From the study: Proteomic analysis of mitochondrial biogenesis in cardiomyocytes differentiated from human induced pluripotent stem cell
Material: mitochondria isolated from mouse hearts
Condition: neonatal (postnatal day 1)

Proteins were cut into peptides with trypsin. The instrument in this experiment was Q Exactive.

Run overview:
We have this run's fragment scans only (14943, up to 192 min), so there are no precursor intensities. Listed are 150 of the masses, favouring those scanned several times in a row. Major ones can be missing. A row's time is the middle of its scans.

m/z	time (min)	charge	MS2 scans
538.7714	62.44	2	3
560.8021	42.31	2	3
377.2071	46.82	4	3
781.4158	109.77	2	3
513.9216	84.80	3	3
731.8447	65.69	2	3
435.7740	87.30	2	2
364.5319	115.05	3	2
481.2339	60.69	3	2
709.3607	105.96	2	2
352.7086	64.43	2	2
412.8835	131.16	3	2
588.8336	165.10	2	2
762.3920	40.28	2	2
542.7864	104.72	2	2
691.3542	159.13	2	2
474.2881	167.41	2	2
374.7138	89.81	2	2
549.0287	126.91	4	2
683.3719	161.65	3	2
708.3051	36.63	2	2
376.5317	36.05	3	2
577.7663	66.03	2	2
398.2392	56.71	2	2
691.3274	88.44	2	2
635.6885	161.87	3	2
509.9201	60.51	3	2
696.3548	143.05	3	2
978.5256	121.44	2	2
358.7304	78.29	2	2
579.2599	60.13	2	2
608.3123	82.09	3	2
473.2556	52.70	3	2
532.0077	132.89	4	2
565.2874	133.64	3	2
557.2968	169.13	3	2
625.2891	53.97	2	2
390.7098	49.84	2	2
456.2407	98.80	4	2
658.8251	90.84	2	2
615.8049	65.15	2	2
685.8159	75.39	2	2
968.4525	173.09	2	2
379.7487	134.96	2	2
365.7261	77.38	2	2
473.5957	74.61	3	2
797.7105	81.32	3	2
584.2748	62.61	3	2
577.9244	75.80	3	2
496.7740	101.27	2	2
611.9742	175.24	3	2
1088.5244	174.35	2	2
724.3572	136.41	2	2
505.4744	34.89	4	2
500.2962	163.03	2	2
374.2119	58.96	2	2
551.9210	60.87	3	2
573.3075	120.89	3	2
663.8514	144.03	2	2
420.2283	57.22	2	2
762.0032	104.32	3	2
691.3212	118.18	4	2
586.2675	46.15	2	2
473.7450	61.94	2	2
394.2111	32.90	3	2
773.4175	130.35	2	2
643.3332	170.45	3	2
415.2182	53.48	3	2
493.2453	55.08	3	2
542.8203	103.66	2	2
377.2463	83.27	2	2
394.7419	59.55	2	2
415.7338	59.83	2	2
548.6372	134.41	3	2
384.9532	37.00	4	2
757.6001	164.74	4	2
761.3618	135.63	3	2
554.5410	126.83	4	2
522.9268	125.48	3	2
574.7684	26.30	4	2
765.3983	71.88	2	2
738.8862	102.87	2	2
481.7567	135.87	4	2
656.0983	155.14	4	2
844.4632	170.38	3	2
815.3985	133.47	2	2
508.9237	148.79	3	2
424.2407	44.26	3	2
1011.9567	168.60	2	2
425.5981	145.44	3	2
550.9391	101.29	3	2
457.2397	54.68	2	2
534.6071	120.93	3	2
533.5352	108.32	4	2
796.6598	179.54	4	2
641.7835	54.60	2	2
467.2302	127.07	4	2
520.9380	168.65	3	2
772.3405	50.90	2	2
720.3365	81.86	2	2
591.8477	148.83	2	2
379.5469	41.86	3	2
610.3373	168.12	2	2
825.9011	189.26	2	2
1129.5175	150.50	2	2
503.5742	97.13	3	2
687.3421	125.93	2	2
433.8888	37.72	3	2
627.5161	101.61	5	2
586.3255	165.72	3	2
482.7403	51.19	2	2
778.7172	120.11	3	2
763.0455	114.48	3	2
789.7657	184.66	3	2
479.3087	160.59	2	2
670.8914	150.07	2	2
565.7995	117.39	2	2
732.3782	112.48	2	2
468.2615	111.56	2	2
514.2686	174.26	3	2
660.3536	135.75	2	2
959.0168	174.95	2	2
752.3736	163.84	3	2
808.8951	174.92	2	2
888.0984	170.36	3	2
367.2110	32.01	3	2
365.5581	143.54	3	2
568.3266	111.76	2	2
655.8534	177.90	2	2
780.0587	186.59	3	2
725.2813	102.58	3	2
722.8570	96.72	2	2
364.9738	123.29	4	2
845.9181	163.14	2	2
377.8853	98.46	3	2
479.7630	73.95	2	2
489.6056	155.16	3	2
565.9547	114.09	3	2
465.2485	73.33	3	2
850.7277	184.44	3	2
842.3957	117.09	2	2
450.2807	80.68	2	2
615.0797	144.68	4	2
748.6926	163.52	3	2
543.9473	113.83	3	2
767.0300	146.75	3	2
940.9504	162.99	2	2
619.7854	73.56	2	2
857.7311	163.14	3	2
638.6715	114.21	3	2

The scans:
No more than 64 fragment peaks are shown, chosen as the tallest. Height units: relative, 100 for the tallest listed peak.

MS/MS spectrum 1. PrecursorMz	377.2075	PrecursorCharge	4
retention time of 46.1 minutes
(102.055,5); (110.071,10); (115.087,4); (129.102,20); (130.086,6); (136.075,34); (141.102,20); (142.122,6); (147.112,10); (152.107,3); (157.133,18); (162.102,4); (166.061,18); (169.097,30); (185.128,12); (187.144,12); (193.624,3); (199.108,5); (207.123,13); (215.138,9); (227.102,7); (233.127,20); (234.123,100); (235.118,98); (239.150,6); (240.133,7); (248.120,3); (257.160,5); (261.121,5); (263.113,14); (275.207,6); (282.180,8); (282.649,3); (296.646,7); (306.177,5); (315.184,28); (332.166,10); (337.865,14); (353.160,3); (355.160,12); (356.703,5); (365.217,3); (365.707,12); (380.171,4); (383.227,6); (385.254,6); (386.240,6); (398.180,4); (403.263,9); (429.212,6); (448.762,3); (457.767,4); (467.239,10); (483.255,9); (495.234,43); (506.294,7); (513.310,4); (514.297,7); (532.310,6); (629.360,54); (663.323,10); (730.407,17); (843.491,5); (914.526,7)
Ion assignments:
b2: 235.12
y5: 629.36
b4: 495.23
imm. Y: 136.08
PA internal: 169.10
y5 2+: 315.18
y1-H2O: 129.10
PA-CO internal: 141.10
PY-CO internal: 233.13
AL-CO internal: 157.13
y6: 730.41
y9 3+: 337.87
a2: 207.12
AL internal: 185.13
y6 2+: 365.71
PEQ internal: 355.16
LT-CO internal: 187.14
a4: 467.24
b6: 663.32
y1: 147.11
imm. H: 110.07
y3: 403.26
PEQK internal: 483.26
LT internal: 215.14
PAL internal: 282.18
y8: 914.53
y4-H2O: 514.30
b5 2+: 296.65
PE internal: 227.10
y9 2+: 506.29
y1-NH3: 130.09
y3-NH3: 386.24
PALT internal: 383.23
y3-H2O: 385.25
y4: 532.31
PYPA internal: 429.21
y2: 275.21
y6-H2O 2+: 356.70
y7: 843.49
TP internal: 199.11
PY internal: 261.12
QK internal: 257.16
y5-H2O 2+: 306.18
imm. E: 102.06
HPY internal: 398.18
y8 2+: 457.77
b4 2+: 248.12
y3-NH3 2+: 193.62
y8-H2O 2+: 448.76
Peptide call: PHPYPALTPEQKK, very strong

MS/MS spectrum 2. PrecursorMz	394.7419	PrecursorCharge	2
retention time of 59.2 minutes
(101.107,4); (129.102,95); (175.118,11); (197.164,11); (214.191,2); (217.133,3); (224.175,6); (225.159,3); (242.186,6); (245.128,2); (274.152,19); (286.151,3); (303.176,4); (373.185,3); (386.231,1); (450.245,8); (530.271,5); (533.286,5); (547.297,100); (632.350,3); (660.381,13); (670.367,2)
Ion assignments:
y5: 547.30
y5 2+: 274.15
y6: 660.38
y1: 175.12
b2: 242.19
b2-H2O: 224.18
y5-NH3: 530.27
a1: 101.11
AAMV internal: 373.19
b2-NH3: 225.16
a2: 214.19
precursor-NH3 2+: 386.23
Peptide call: KIAAMVR, strong

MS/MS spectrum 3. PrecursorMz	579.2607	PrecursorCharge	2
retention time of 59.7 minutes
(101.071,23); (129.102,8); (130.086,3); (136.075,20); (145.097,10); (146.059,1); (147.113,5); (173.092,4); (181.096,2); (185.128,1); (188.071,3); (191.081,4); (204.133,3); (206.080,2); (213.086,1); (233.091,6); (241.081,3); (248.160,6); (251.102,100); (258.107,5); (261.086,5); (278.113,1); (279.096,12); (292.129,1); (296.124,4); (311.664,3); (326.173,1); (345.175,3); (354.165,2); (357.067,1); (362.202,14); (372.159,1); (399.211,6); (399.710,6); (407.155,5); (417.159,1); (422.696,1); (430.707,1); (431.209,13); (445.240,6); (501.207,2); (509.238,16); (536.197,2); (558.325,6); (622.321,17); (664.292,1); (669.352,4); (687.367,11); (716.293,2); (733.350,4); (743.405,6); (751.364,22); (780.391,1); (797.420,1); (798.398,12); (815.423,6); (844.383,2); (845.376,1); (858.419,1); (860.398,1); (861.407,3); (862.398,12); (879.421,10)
Ion assignments:
a2: 251.10
imm. Q: 101.07
y6: 751.36
imm. Y: 136.08
y5: 622.32
y4: 509.24
y3: 362.20
y7-H2O 2+: 431.21
b2: 279.10
y7-NH3: 862.40
y6-CH4SO: 687.37
y7: 879.42
y1-H2O: 129.10
y4-CH4SO: 445.24
y5-CH4SO: 558.33
y2: 248.16
y7-CH4SO: 815.42
QE internal: 258.11
y1: 147.11
b2-H2O: 261.09
b3: 407.16
y6-H2O: 733.35
y7-H2O: 861.41
y3-NH3: 345.18
y5 2+: 311.66
y1-NH3: 130.09
b4: 536.20
YQ internal: 292.13
Peptide call: DYQELM[Oxidation]NTK, very strong

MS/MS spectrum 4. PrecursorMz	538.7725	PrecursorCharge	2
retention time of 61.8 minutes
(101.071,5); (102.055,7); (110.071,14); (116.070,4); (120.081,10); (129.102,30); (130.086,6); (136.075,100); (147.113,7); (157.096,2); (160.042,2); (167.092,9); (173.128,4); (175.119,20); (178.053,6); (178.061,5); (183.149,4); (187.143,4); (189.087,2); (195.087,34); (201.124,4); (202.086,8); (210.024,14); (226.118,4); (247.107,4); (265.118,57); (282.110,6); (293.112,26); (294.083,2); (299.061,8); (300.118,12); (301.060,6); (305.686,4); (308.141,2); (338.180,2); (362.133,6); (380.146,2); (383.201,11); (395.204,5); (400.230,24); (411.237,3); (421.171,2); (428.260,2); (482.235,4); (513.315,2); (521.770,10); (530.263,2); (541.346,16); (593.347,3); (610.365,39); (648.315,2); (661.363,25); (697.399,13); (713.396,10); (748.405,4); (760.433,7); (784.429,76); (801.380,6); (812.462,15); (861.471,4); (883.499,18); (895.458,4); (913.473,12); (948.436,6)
Ion assignments:
imm. Y: 136.08
y7: 784.43
a2: 265.12
y5: 610.37
b2: 293.11
y3: 400.23
y1: 175.12
y6: 697.40
y8: 913.47
y3-NH3: 383.20
imm. E: 102.06
b3-H2O: 362.13
imm. Q: 101.07
PQ internal: 226.12
y8-H2O: 895.46
y5 2+: 305.69
y5-NH3: 593.35
y4: 513.32
precursor-NH3 2+: 530.26
b3: 380.15
Peptide call: YESSPLPQR, very strong

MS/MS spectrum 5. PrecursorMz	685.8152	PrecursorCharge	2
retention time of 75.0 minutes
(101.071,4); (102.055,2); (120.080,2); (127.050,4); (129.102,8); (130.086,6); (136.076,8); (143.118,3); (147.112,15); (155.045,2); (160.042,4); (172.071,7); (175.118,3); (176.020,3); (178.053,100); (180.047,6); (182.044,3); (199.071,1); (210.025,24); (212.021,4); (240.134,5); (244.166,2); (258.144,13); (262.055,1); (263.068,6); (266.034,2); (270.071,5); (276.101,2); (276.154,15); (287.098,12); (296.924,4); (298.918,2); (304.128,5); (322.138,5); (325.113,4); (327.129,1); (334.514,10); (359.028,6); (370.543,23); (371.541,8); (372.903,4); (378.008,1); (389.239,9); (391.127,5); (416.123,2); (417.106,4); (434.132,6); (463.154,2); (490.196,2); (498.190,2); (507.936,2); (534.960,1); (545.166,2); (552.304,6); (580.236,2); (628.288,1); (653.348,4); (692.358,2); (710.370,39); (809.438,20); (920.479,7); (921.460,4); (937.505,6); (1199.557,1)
Ion assignments:
y6: 710.37
y7: 809.44
y1: 147.11
y2: 276.15
y2-H2O: 258.14
b3: 287.10
y3: 389.24
imm. Y: 136.08
y1-H2O: 129.10
b2: 172.07
y4: 552.30
y1-NH3: 130.09
DM[Oxidation] internal: 263.07
b4: 434.13
b3-NH3: 270.07
GTY internal: 322.14
DM[Oxidation]Q internal: 391.13
GTY-H2O internal: 304.13
imm. Q: 101.07
b4-NH3: 417.11
y5: 653.35
y6-H2O: 692.36
b2-NH3: 155.05
b5-NH3: 545.17
imm. E: 102.06
DM[Oxidation]QV internal: 490.20
b5-CH4SO: 498.19
b4-H2O: 416.12
M[Oxidation]Q internal: 276.10
y10: 1199.56
Peptide call: GNDM[Oxidation]QVGTYIEK, very strong

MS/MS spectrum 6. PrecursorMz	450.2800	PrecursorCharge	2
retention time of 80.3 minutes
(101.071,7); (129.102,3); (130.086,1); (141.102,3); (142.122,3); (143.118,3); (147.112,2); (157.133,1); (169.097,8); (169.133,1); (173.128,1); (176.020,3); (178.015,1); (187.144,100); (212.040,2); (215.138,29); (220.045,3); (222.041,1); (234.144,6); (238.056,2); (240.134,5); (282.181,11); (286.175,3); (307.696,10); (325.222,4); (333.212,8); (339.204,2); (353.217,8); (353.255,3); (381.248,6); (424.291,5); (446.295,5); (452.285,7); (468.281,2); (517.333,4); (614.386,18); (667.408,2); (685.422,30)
Ion assignments:
a2: 187.14
y7: 685.42
b2: 215.14
y6: 614.39
IAP internal: 282.18
y6 2+: 307.70
IAPA internal: 353.22
AP internal: 169.10
y3: 333.21
PALV internal: 381.25
y2: 234.14
y4: 446.30
APA internal: 240.13
y5: 517.33
AP-CO internal: 141.10
y1-H2O: 129.10
b3: 286.18
y7-H2O: 667.41
y1: 147.11
PALVS internal: 468.28
y1-NH3: 130.09
Peptide call: TIAPALVSK, very strong

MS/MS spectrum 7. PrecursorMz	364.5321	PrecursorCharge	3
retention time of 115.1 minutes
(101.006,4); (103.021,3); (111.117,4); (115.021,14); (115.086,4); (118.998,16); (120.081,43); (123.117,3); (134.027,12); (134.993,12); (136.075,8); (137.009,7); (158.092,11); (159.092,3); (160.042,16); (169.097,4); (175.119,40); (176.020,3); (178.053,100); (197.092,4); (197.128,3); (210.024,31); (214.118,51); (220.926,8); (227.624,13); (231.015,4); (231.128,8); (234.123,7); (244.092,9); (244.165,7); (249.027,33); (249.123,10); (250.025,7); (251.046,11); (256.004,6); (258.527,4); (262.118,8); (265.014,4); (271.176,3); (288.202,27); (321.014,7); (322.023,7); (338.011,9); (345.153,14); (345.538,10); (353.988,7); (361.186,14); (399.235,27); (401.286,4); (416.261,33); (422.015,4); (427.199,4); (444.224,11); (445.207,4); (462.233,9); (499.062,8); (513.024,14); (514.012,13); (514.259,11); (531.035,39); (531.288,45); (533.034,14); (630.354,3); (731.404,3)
Ion assignments:
b2: 214.12
y4: 531.29
imm. F: 120.08
y1: 175.12
y3: 416.26
y2: 288.20
y3-NH3: 399.24
b3: 361.19
y1-NH3: 158.09
b4-H2O: 444.22
y4-NH3: 514.26
b4: 462.23
b4-NH3: 445.21
b2-NH3: 197.09
y5: 630.35
y6: 731.40
y2-NH3: 271.18
Peptide call: VNFTVDQIR, very strong

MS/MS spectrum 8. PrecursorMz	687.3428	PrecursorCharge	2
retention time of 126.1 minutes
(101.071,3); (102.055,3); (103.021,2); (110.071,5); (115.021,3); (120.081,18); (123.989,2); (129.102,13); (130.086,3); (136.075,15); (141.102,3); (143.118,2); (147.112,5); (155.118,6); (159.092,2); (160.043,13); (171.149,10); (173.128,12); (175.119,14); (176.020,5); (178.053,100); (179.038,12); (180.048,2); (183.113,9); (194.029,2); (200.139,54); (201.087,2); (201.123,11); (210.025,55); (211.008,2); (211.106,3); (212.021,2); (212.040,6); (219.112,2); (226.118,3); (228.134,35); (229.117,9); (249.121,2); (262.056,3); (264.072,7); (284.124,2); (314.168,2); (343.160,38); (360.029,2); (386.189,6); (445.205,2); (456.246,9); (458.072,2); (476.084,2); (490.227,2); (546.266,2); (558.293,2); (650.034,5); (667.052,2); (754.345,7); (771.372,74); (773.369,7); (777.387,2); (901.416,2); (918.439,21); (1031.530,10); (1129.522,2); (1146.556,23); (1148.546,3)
Ion assignments:
y6: 771.37
a2: 200.14
b3: 343.16
b2: 228.13
y9: 1146.56
y7: 918.44
imm. F: 120.08
y1: 175.12
ID-CO internal: 201.12
y8: 1031.53
ID internal: 229.12
b4: 456.25
y6-NH3: 754.35
y6 2+: 386.19
imm. Q: 101.07
imm. E: 102.06
PQ internal: 226.12
b2-NH3: 211.11
y4: 546.27
y7-NH3: 901.42
y9-NH3: 1129.52
Peptide call: NIDLFPQNQER, very strong

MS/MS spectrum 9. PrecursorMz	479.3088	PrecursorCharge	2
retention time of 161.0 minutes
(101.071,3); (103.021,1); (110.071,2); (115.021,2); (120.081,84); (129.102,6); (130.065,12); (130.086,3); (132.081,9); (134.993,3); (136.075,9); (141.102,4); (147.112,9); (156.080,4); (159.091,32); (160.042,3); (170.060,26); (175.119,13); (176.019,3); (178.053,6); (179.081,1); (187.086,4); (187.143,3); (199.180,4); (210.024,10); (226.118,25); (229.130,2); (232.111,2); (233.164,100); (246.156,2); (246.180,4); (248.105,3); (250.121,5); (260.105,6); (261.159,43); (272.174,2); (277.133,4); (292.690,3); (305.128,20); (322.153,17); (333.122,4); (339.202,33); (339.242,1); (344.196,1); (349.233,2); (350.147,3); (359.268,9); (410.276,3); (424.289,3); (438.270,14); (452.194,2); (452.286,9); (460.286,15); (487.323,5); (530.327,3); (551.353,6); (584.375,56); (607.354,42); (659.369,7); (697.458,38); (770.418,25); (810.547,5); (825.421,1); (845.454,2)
Ion assignments:
a2: 233.16
imm. F: 120.08
y5: 584.38
b2: 261.16
y6: 697.46
IPQ internal: 339.20
PQ internal: 226.12
PQIV internal: 438.27
IIPQ internal: 452.29
y1: 147.11
y3: 359.27
y1-H2O: 129.10
y4: 487.32
y7: 810.55
y2: 246.18
imm. Q: 101.07
y1-NH3: 130.09
y5 2+: 292.69
y6 2+: 349.23
Peptide call: FIIPQIVK, very strong

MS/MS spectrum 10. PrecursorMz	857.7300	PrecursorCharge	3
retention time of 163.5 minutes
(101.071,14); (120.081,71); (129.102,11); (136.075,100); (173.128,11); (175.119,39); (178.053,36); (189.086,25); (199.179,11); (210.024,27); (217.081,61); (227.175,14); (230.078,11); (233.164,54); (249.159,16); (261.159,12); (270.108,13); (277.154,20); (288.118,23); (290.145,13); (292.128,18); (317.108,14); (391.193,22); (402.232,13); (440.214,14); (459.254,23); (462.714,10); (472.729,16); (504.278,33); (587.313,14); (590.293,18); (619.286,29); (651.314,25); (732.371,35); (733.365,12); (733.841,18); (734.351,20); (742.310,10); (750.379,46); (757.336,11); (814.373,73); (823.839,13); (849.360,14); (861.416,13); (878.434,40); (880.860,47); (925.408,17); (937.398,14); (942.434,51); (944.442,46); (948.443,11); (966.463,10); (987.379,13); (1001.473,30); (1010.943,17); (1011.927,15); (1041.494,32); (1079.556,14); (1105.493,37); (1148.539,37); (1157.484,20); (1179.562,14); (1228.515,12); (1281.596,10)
Ion assignments:
imm. Y: 136.08
y6: 814.37
imm. F: 120.08
b2: 217.08
IF-CO internal: 233.16
y7: 942.43
y6-CH4SO: 750.38
y7-CH4SO: 878.43
y1: 175.12
y8: 1105.49
b7: 732.37
y4: 504.28
y8-CH4SO: 1041.49
b6: 619.29
y5: 651.31
a2: 189.09
b3: 288.12
y3: 391.19
b14 2+: 733.84
YQ internal: 292.13
y7-NH3: 925.41
imm. Q: 101.07
SDN internal: 317.11
b8 2+: 440.21
b10: 1079.56
y5-CH4SO: 587.31
y2: 290.15
b3-H2O: 270.11
b8-H2O: 861.42
IF internal: 261.16
DN internal: 230.08
b9-H2O: 948.44
b9: 966.46
y7-H2O 2+: 462.71
b12: 1281.60
Peptide call: SEAPPHIFSISDNAYQYM[Oxidation]LTDR, very strong

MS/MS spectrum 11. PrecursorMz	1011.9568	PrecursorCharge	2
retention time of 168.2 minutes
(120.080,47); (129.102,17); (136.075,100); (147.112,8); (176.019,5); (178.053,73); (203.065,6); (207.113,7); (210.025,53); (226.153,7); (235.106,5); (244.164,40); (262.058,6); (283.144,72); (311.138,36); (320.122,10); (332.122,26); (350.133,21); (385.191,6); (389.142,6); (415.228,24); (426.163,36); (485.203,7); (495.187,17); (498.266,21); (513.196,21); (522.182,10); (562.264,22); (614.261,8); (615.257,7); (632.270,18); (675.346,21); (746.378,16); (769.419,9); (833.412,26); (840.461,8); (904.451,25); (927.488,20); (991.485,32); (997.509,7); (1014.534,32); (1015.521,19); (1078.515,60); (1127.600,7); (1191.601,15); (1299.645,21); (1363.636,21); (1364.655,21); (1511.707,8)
Ion assignments:
imm. Y: 136.08
a2: 283.14
y11: 1078.52
imm. F: 120.08
y2: 244.16
b2: 311.14
b3: 426.16
y10: 991.49
FDS-H2O internal: 332.12
y8: 833.41
y9: 904.45
y4: 415.23
y5: 562.26
FDS internal: 350.13
b4: 513.20
y14-CH4SO: 1299.65
y6: 675.35
y14: 1363.64
y5-CH4SO: 498.27
y10-CH4SO: 927.49
b4-H2O: 495.19
y1-H2O: 129.10
y7: 746.38
y12: 1191.60
FGD internal: 320.12
y8-CH4SO: 769.42
y1: 147.11
y2-H2O: 226.15
SF-CO internal: 207.11
a4: 485.20
y12-CH4SO: 1127.60
DS internal: 203.07
SF internal: 235.11
Peptide call: YFDSFGDLSSASAIM[Oxidation]GNPK, very strong

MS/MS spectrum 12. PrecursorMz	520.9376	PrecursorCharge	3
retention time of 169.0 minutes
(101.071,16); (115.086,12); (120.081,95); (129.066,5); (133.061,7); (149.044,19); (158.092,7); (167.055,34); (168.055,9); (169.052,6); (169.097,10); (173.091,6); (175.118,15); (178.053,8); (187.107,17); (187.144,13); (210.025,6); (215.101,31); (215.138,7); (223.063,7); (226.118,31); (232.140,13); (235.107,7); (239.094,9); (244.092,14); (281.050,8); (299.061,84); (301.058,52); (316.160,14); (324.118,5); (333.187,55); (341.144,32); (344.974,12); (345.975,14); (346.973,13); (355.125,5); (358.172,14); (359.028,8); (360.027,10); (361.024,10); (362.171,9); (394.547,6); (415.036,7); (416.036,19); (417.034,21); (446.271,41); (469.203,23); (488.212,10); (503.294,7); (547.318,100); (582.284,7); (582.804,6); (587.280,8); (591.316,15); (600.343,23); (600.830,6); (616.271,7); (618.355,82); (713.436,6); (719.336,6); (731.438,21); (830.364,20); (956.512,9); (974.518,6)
Ion assignments:
y5: 547.32
imm. F: 120.08
y6: 618.36
y3: 333.19
y4: 446.27
PQD internal: 341.14
PQ internal: 226.12
b2: 215.10
y6-H2O: 600.34
PQDQ internal: 469.20
y7: 731.44
b7: 830.36
a2: 187.11
imm. Q: 101.07
y1: 175.12
y11-H2O 2+: 591.32
QD internal: 244.09
y3-NH3: 316.16
TL-CO internal: 187.14
y2: 232.14
DFPQ internal: 488.21
b3: 362.17
y9-H2O: 956.51
b5: 587.28
TL internal: 215.14
PQDQL internal: 582.28
y1-NH3: 158.09
AT internal: 173.09
y9: 974.52
Peptide call: VDFPQDQLATLTGR, very strong

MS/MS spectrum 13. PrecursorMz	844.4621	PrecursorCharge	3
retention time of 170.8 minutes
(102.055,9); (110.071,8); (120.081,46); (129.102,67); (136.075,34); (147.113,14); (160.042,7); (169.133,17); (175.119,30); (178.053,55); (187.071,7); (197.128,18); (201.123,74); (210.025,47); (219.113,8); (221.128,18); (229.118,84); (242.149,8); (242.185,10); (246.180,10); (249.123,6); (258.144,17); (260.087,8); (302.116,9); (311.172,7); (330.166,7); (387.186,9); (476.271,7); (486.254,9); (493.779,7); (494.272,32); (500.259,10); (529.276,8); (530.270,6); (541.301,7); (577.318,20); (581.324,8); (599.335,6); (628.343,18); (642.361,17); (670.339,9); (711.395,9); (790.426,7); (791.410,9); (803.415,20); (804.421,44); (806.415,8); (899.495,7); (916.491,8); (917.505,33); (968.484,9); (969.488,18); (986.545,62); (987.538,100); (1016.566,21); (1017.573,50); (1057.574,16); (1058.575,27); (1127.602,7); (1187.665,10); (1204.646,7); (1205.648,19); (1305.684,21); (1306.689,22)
Ion assignments:
b2: 229.12
a2: 201.12
y1-H2O: 129.10
y9: 986.55
imm. F: 120.08
y12 iso1: 1306.69
y12: 1305.68
y5: 577.32
TGV internal: 258.14
y10: 1057.57
y1: 147.11
y2: 246.18
b5: 486.25
imm. E: 102.06
b4: 387.19
PGM[Oxidation] internal: 302.12
b6-H2O: 581.32
b11: 1127.60
y11: 1204.65
y9 2+: 493.78
y4: 476.27
b3: 330.17
y7: 790.43
PVN internal: 311.17
b6: 599.34
Peptide call: VETGVLKPGM[Oxidation]VVTFAPVNVTTEVK, very strong

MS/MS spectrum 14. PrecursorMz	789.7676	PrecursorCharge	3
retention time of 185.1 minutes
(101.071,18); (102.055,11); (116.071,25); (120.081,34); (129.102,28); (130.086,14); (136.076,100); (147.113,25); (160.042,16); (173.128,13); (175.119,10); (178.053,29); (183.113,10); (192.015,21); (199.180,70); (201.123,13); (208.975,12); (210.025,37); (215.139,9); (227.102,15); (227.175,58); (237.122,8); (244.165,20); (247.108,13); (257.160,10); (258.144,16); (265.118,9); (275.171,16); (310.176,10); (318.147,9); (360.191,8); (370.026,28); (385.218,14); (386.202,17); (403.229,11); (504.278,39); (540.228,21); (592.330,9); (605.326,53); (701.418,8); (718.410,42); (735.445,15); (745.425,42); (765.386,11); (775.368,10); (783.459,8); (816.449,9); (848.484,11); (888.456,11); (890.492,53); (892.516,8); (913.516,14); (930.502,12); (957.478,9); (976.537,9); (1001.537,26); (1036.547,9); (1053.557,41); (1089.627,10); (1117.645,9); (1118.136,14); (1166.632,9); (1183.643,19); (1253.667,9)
Ion assignments:
imm. Y: 136.08
a2: 199.18
b2: 227.18
y5: 605.33
y8: 890.49
y6: 718.41
y9: 1053.56
y4: 504.28
imm. F: 120.08
y1-H2O: 129.10
b11: 1001.54
y1: 147.11
b13-H2O: 1183.64
imm. Q: 101.07
y3-NH3: 386.20
y2-NH3: 258.14
y2: 275.17
y1-NH3: 130.09
y3-H2O: 385.22
LS-CO internal: 173.13
LS internal: 201.12
YT-H2O internal: 247.11
b10: 930.50
y3: 403.23
y2-H2O: 257.16
LS-H2O internal: 183.11
y11: 1253.67
LT internal: 215.14
y10: 1166.63
YT internal: 265.12
YT-CO internal: 237.12
Peptide call: IILGGFSQGGALSLYTALTTQQK, very strong
Probably mixed in: VAM[Oxidation]QDATAQM[Oxidation]AMLQFISSGLPK, charge 3, m/z 790.72; its peaks: y2 244.17, b3 318.15, y7 701.42, y8 848.48, y10 1089.63

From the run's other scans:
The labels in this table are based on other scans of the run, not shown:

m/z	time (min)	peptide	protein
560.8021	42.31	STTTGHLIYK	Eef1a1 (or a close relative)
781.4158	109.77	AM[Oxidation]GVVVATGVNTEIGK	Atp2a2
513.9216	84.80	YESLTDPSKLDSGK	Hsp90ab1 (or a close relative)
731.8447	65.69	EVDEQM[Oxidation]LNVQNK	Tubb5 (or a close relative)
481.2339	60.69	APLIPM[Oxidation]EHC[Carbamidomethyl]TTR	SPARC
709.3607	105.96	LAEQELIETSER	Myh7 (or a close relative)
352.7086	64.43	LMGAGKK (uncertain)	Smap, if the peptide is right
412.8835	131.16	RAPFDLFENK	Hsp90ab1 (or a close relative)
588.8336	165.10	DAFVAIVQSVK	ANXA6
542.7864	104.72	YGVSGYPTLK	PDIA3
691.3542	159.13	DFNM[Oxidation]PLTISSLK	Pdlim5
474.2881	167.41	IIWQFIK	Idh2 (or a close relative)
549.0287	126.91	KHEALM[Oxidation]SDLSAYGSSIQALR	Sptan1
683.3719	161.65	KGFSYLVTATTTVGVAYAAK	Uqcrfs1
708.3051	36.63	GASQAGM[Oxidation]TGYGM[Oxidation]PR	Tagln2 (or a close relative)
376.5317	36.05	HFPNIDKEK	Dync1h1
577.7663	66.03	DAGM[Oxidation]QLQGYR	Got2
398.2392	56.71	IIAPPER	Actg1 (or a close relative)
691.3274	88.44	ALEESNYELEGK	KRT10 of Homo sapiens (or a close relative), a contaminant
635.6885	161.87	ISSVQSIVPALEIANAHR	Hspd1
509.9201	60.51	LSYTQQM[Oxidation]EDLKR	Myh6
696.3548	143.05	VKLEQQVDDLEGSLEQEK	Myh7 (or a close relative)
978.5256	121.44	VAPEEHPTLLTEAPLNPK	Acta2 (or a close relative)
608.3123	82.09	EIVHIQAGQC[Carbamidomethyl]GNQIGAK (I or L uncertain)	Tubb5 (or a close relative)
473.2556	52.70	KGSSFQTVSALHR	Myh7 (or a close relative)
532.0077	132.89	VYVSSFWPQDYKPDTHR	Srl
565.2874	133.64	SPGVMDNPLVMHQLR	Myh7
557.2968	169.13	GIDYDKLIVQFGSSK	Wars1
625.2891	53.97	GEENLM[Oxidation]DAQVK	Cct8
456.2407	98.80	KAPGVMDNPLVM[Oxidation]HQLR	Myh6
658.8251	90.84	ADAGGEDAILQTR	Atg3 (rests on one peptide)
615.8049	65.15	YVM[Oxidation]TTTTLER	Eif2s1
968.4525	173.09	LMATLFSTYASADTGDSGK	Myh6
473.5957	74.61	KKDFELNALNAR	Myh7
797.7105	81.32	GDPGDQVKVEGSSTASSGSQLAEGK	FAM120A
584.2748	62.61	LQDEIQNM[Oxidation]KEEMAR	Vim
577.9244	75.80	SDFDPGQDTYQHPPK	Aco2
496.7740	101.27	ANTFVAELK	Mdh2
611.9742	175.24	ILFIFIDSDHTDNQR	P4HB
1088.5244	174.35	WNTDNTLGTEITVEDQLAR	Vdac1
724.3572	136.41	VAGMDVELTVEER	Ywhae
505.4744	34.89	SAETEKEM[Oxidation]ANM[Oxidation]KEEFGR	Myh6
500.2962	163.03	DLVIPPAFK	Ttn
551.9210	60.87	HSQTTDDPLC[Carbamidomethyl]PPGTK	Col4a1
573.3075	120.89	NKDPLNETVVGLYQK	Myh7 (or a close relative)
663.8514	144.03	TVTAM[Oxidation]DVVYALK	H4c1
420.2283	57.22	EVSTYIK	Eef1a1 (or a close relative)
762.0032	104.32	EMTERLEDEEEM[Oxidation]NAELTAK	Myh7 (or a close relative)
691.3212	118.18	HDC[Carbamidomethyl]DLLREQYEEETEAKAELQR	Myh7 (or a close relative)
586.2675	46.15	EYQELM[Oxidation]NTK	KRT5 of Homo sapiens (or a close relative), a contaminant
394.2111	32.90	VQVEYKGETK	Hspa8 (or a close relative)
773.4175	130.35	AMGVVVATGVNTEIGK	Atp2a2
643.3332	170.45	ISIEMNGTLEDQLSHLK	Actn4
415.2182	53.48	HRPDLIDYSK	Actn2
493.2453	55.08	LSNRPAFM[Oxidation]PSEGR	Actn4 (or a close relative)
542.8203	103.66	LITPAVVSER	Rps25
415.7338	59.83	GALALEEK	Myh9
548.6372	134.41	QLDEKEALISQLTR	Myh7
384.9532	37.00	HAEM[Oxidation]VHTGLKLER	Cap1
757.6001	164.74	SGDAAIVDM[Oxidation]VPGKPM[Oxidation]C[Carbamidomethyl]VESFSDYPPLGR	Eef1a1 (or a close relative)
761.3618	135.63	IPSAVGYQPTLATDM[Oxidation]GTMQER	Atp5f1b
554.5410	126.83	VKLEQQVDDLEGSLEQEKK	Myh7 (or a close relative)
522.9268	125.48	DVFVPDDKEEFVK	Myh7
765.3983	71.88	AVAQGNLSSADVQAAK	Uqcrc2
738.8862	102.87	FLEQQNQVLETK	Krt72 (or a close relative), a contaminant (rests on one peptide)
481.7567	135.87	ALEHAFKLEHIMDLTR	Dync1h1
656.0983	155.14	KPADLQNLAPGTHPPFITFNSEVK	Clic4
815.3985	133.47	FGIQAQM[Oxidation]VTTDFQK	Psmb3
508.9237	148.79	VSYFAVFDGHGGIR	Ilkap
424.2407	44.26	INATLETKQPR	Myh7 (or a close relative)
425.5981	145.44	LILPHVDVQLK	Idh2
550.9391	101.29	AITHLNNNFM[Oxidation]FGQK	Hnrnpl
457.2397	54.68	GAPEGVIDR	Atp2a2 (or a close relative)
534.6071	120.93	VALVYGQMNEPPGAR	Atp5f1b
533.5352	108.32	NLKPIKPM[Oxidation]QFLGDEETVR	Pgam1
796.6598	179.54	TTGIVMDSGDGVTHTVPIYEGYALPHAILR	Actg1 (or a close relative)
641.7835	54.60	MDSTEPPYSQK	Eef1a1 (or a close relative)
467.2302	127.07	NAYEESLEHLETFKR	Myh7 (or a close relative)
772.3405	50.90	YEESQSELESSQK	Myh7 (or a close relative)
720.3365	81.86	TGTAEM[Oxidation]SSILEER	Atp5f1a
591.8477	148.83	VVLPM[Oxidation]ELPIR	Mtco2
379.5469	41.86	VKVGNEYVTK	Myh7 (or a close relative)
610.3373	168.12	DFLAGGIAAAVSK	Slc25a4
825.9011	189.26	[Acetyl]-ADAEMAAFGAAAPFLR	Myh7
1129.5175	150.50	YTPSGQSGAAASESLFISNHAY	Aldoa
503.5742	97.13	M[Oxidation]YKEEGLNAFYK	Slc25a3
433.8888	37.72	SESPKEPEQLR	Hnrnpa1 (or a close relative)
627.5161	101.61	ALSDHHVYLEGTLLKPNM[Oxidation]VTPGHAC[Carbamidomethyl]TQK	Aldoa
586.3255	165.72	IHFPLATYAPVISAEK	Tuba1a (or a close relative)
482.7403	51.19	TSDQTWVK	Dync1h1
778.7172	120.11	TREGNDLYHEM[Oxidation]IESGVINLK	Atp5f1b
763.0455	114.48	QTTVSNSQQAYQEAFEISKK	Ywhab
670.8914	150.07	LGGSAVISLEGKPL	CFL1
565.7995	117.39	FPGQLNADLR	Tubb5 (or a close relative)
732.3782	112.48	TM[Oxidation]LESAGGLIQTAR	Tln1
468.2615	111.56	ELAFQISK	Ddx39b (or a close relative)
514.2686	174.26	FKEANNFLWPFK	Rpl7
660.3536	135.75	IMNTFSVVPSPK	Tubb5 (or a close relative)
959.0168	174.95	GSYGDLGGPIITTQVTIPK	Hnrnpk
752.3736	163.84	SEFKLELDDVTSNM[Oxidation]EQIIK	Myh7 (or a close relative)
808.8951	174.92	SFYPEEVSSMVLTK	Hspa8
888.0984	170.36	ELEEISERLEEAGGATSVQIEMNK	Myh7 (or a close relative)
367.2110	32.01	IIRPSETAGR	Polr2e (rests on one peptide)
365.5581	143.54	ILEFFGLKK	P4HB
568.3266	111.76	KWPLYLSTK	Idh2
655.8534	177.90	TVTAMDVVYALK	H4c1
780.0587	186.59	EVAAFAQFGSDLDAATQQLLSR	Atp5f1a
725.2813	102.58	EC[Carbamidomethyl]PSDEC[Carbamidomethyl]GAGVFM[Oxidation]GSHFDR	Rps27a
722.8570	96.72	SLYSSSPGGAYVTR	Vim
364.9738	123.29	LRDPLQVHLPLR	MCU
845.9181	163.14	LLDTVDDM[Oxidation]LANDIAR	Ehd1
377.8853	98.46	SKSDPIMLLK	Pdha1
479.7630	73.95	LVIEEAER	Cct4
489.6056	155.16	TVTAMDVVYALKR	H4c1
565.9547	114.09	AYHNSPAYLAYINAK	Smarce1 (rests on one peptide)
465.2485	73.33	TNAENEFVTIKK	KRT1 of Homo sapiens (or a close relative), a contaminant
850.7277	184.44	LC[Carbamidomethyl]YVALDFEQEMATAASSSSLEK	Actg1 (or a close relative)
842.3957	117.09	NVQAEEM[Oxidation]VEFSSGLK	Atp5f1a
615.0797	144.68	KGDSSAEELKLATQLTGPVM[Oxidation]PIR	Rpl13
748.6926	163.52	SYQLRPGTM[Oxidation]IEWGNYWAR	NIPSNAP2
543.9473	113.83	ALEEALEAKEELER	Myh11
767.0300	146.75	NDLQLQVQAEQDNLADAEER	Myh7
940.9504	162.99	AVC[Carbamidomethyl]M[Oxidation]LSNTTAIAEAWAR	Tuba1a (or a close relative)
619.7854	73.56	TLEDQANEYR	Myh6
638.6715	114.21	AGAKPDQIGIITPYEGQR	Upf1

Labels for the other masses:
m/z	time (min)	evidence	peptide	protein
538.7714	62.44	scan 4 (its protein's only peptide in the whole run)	YESSPLPQR	Tmem126a (rests on one peptide)
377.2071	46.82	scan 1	PHPYPALTPEQKK	Aldoa
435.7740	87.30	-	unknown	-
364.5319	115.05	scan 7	VNFTVDQIR	Eef2
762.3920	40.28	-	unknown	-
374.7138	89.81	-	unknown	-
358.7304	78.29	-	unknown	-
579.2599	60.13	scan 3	DYQELM[Oxidation]NTK	KRT1 of Homo sapiens (or a close relative), a contaminant
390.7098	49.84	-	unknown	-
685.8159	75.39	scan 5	GNDM[Oxidation]QVGTYIEK	NDUFS1
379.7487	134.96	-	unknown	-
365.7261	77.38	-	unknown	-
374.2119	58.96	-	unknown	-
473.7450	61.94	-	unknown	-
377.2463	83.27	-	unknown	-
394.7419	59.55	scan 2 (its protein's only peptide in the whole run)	KIAAMVR	Dnah11 (rests on one peptide)
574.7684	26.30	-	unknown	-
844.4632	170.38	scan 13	VETGVLKPGM[Oxidation]VVTFAPVNVTTEVK	Eef1a1 (or a close relative)
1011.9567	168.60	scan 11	YFDSFGDLSSASAIM[Oxidation]GNPK	Hbb-b2 (or a close relative)
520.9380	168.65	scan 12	VDFPQDQLATLTGR	Mdh2
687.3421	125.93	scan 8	NIDLFPQNQER	Slc12a7
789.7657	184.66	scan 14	IILGGFSQGGALSLYTALTTQQK	LYPLA1
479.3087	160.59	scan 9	FIIPQIVK	Ldhb
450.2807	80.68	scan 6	TIAPALVSK	Eno1
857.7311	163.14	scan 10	SEAPPHIFSISDNAYQYM[Oxidation]LTDR	Myh7 (or a close relative)

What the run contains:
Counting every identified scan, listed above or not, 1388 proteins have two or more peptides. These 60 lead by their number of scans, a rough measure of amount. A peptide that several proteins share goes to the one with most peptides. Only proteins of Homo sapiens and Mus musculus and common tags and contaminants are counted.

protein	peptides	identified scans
Titin (Ttn, A2ASS6)	491	552
Myosin-7 (Myh7, Q91Z83)	172	488
Actin, cytoplasmic 2 (Actg1, P63260)	31	188
Myosin-9 (Myh9, Q8VDD5)	110	176
Cytoplasmic dynein 1 heavy chain 1 (Dync1h1, Q9JHU4)	106	125
Myosin-6 (Myh6, Q02566)	43	115
Spectrin alpha chain, non-erythrocytic 1 (Sptan1, P16546)	84	111
Sarcoplasmic/endoplasmic reticulum calcium ATPase 2 (Atp2a2, O55143)	47	96
ATP synthase F(1) complex catalytic subunit beta, mitochondrial (Atp5f1b, P56480)	26	96
Tubulin beta-5 chain (Tubb5, P99024)	30	93
Vimentin (Vim, P20152)	42	90
Filamin-C (Flnc, Q8VHX6)	71	87
Elongation factor 1-alpha 1 (Eef1a1, P10126)	27	80
Filamin-A (Flna, Q8BTM8)	56	77
Elongation factor 2 (Eef2, P58252)	50	76
Spectrin beta chain, non-erythrocytic 1 (Sptbn1, Q62261)	59	75
Talin-1 (Tln1, P26039)	60	73
Heat shock protein HSP 90-beta (Hsp90ab1, P11499)	41	71
Alpha-actinin-2 (Actn2, Q9JI91)	41	70
Plectin (Plec, Q9QXS1)	63	67
Vinculin (Vcl, Q64727)	44	67
ATP synthase F(1) complex subunit alpha, mitochondrial (Atp5f1a, Q03265)	30	67
Heat shock cognate 71 kDa protein (Hspa8, P63017)	29	67
Sodium/potassium-transporting ATPase subunit alpha-1 (Atp1a1, Q8VDN2)	37	66
Clathrin heavy chain 1 (Cltc, Q68FD5)	49	59
Moesin (Msn, P26041)	36	58
Endoplasmic reticulum chaperone BiP (Hspa5, P20029)	33	58
Tubulin alpha-1A chain (Tuba1a, P68369) (or a close relative)	27	58
60 kDa heat shock protein, mitochondrial (Hspd1, P63038)	35	56
Endoplasmin (Hsp90b1, P08113)	34	55
Actin, aortic smooth muscle (Acta2, P62737) (or a close relative)	12	55
Myosin-10 (Myh10, Q61879)	44	54
Isocitrate dehydrogenase [NADP], mitochondrial (Idh2, P54071)	27	54
Keratin, type II cytoskeletal 1 (KRT1, P04264, Homo sapiens), a common contaminant	21	54
Prelamin-A/C (Lmna, P48678)	38	47
Histone H4 (H4c1, P62806)	12	47
NAD(P) transhydrogenase, mitochondrial (Nnt, Q61941)	31	44
Aconitate hydratase, mitochondrial (Aco2, Q99KI0)	28	43
Tropomyosin alpha-1 chain (Tpm1, P58771)	27	42
Alpha-actinin-4 (Actn4, P57780)	31	41
Eukaryotic initiation factor 4A-I (Eif4a1, P60843)	21	41
Lamin-B1 (Lmnb1, P14733)	29	40
Fructose-bisphosphate aldolase A (Aldoa, P05064)	22	40
Transitional endoplasmic reticulum ATPase (Vcp, Q01853)	28	39
Alpha-enolase (Eno1, P17182)	20	39
Glycogen phosphorylase, muscle form (Pygm, Q9WUB3)	32	38
ADP/ATP translocase 2 (Slc25a5, P51881)	20	38
Keratin, type I cytoskeletal 10 (KRT10, P13645, Homo sapiens), a common contaminant	14	36
Unconventional myosin-Ic (Myo1c, Q9WTI7)	31	35
Desmin (Des, P31001)	26	35
Dihydropyrimidinase-related protein 2 (Dpysl2, O08553)	25	35
14-3-3 protein epsilon (Ywhae, P62259)	17	35
Malate dehydrogenase, mitochondrial (Mdh2, P08249)	16	35
Myosin regulatory light chain 2, ventricular/cardiac muscle isoform (Myl2, P51667)	17	34
Glyceraldehyde-3-phosphate dehydrogenase (Gapdh, P16858)	10	34
EH domain-containing protein 2 (Ehd2, Q8BH64)	24	33
Stress-70 protein, mitochondrial (Hspa9, P38647)	23	33
Keratin, type I cytoskeletal 14 (KRT14, P02533, Homo sapiens), a common contaminant	22	33
Catenin alpha-1 (Ctnna1, P26231)	28	32
Phosphoglycerate kinase 1 (Pgk1, P09411)	19	31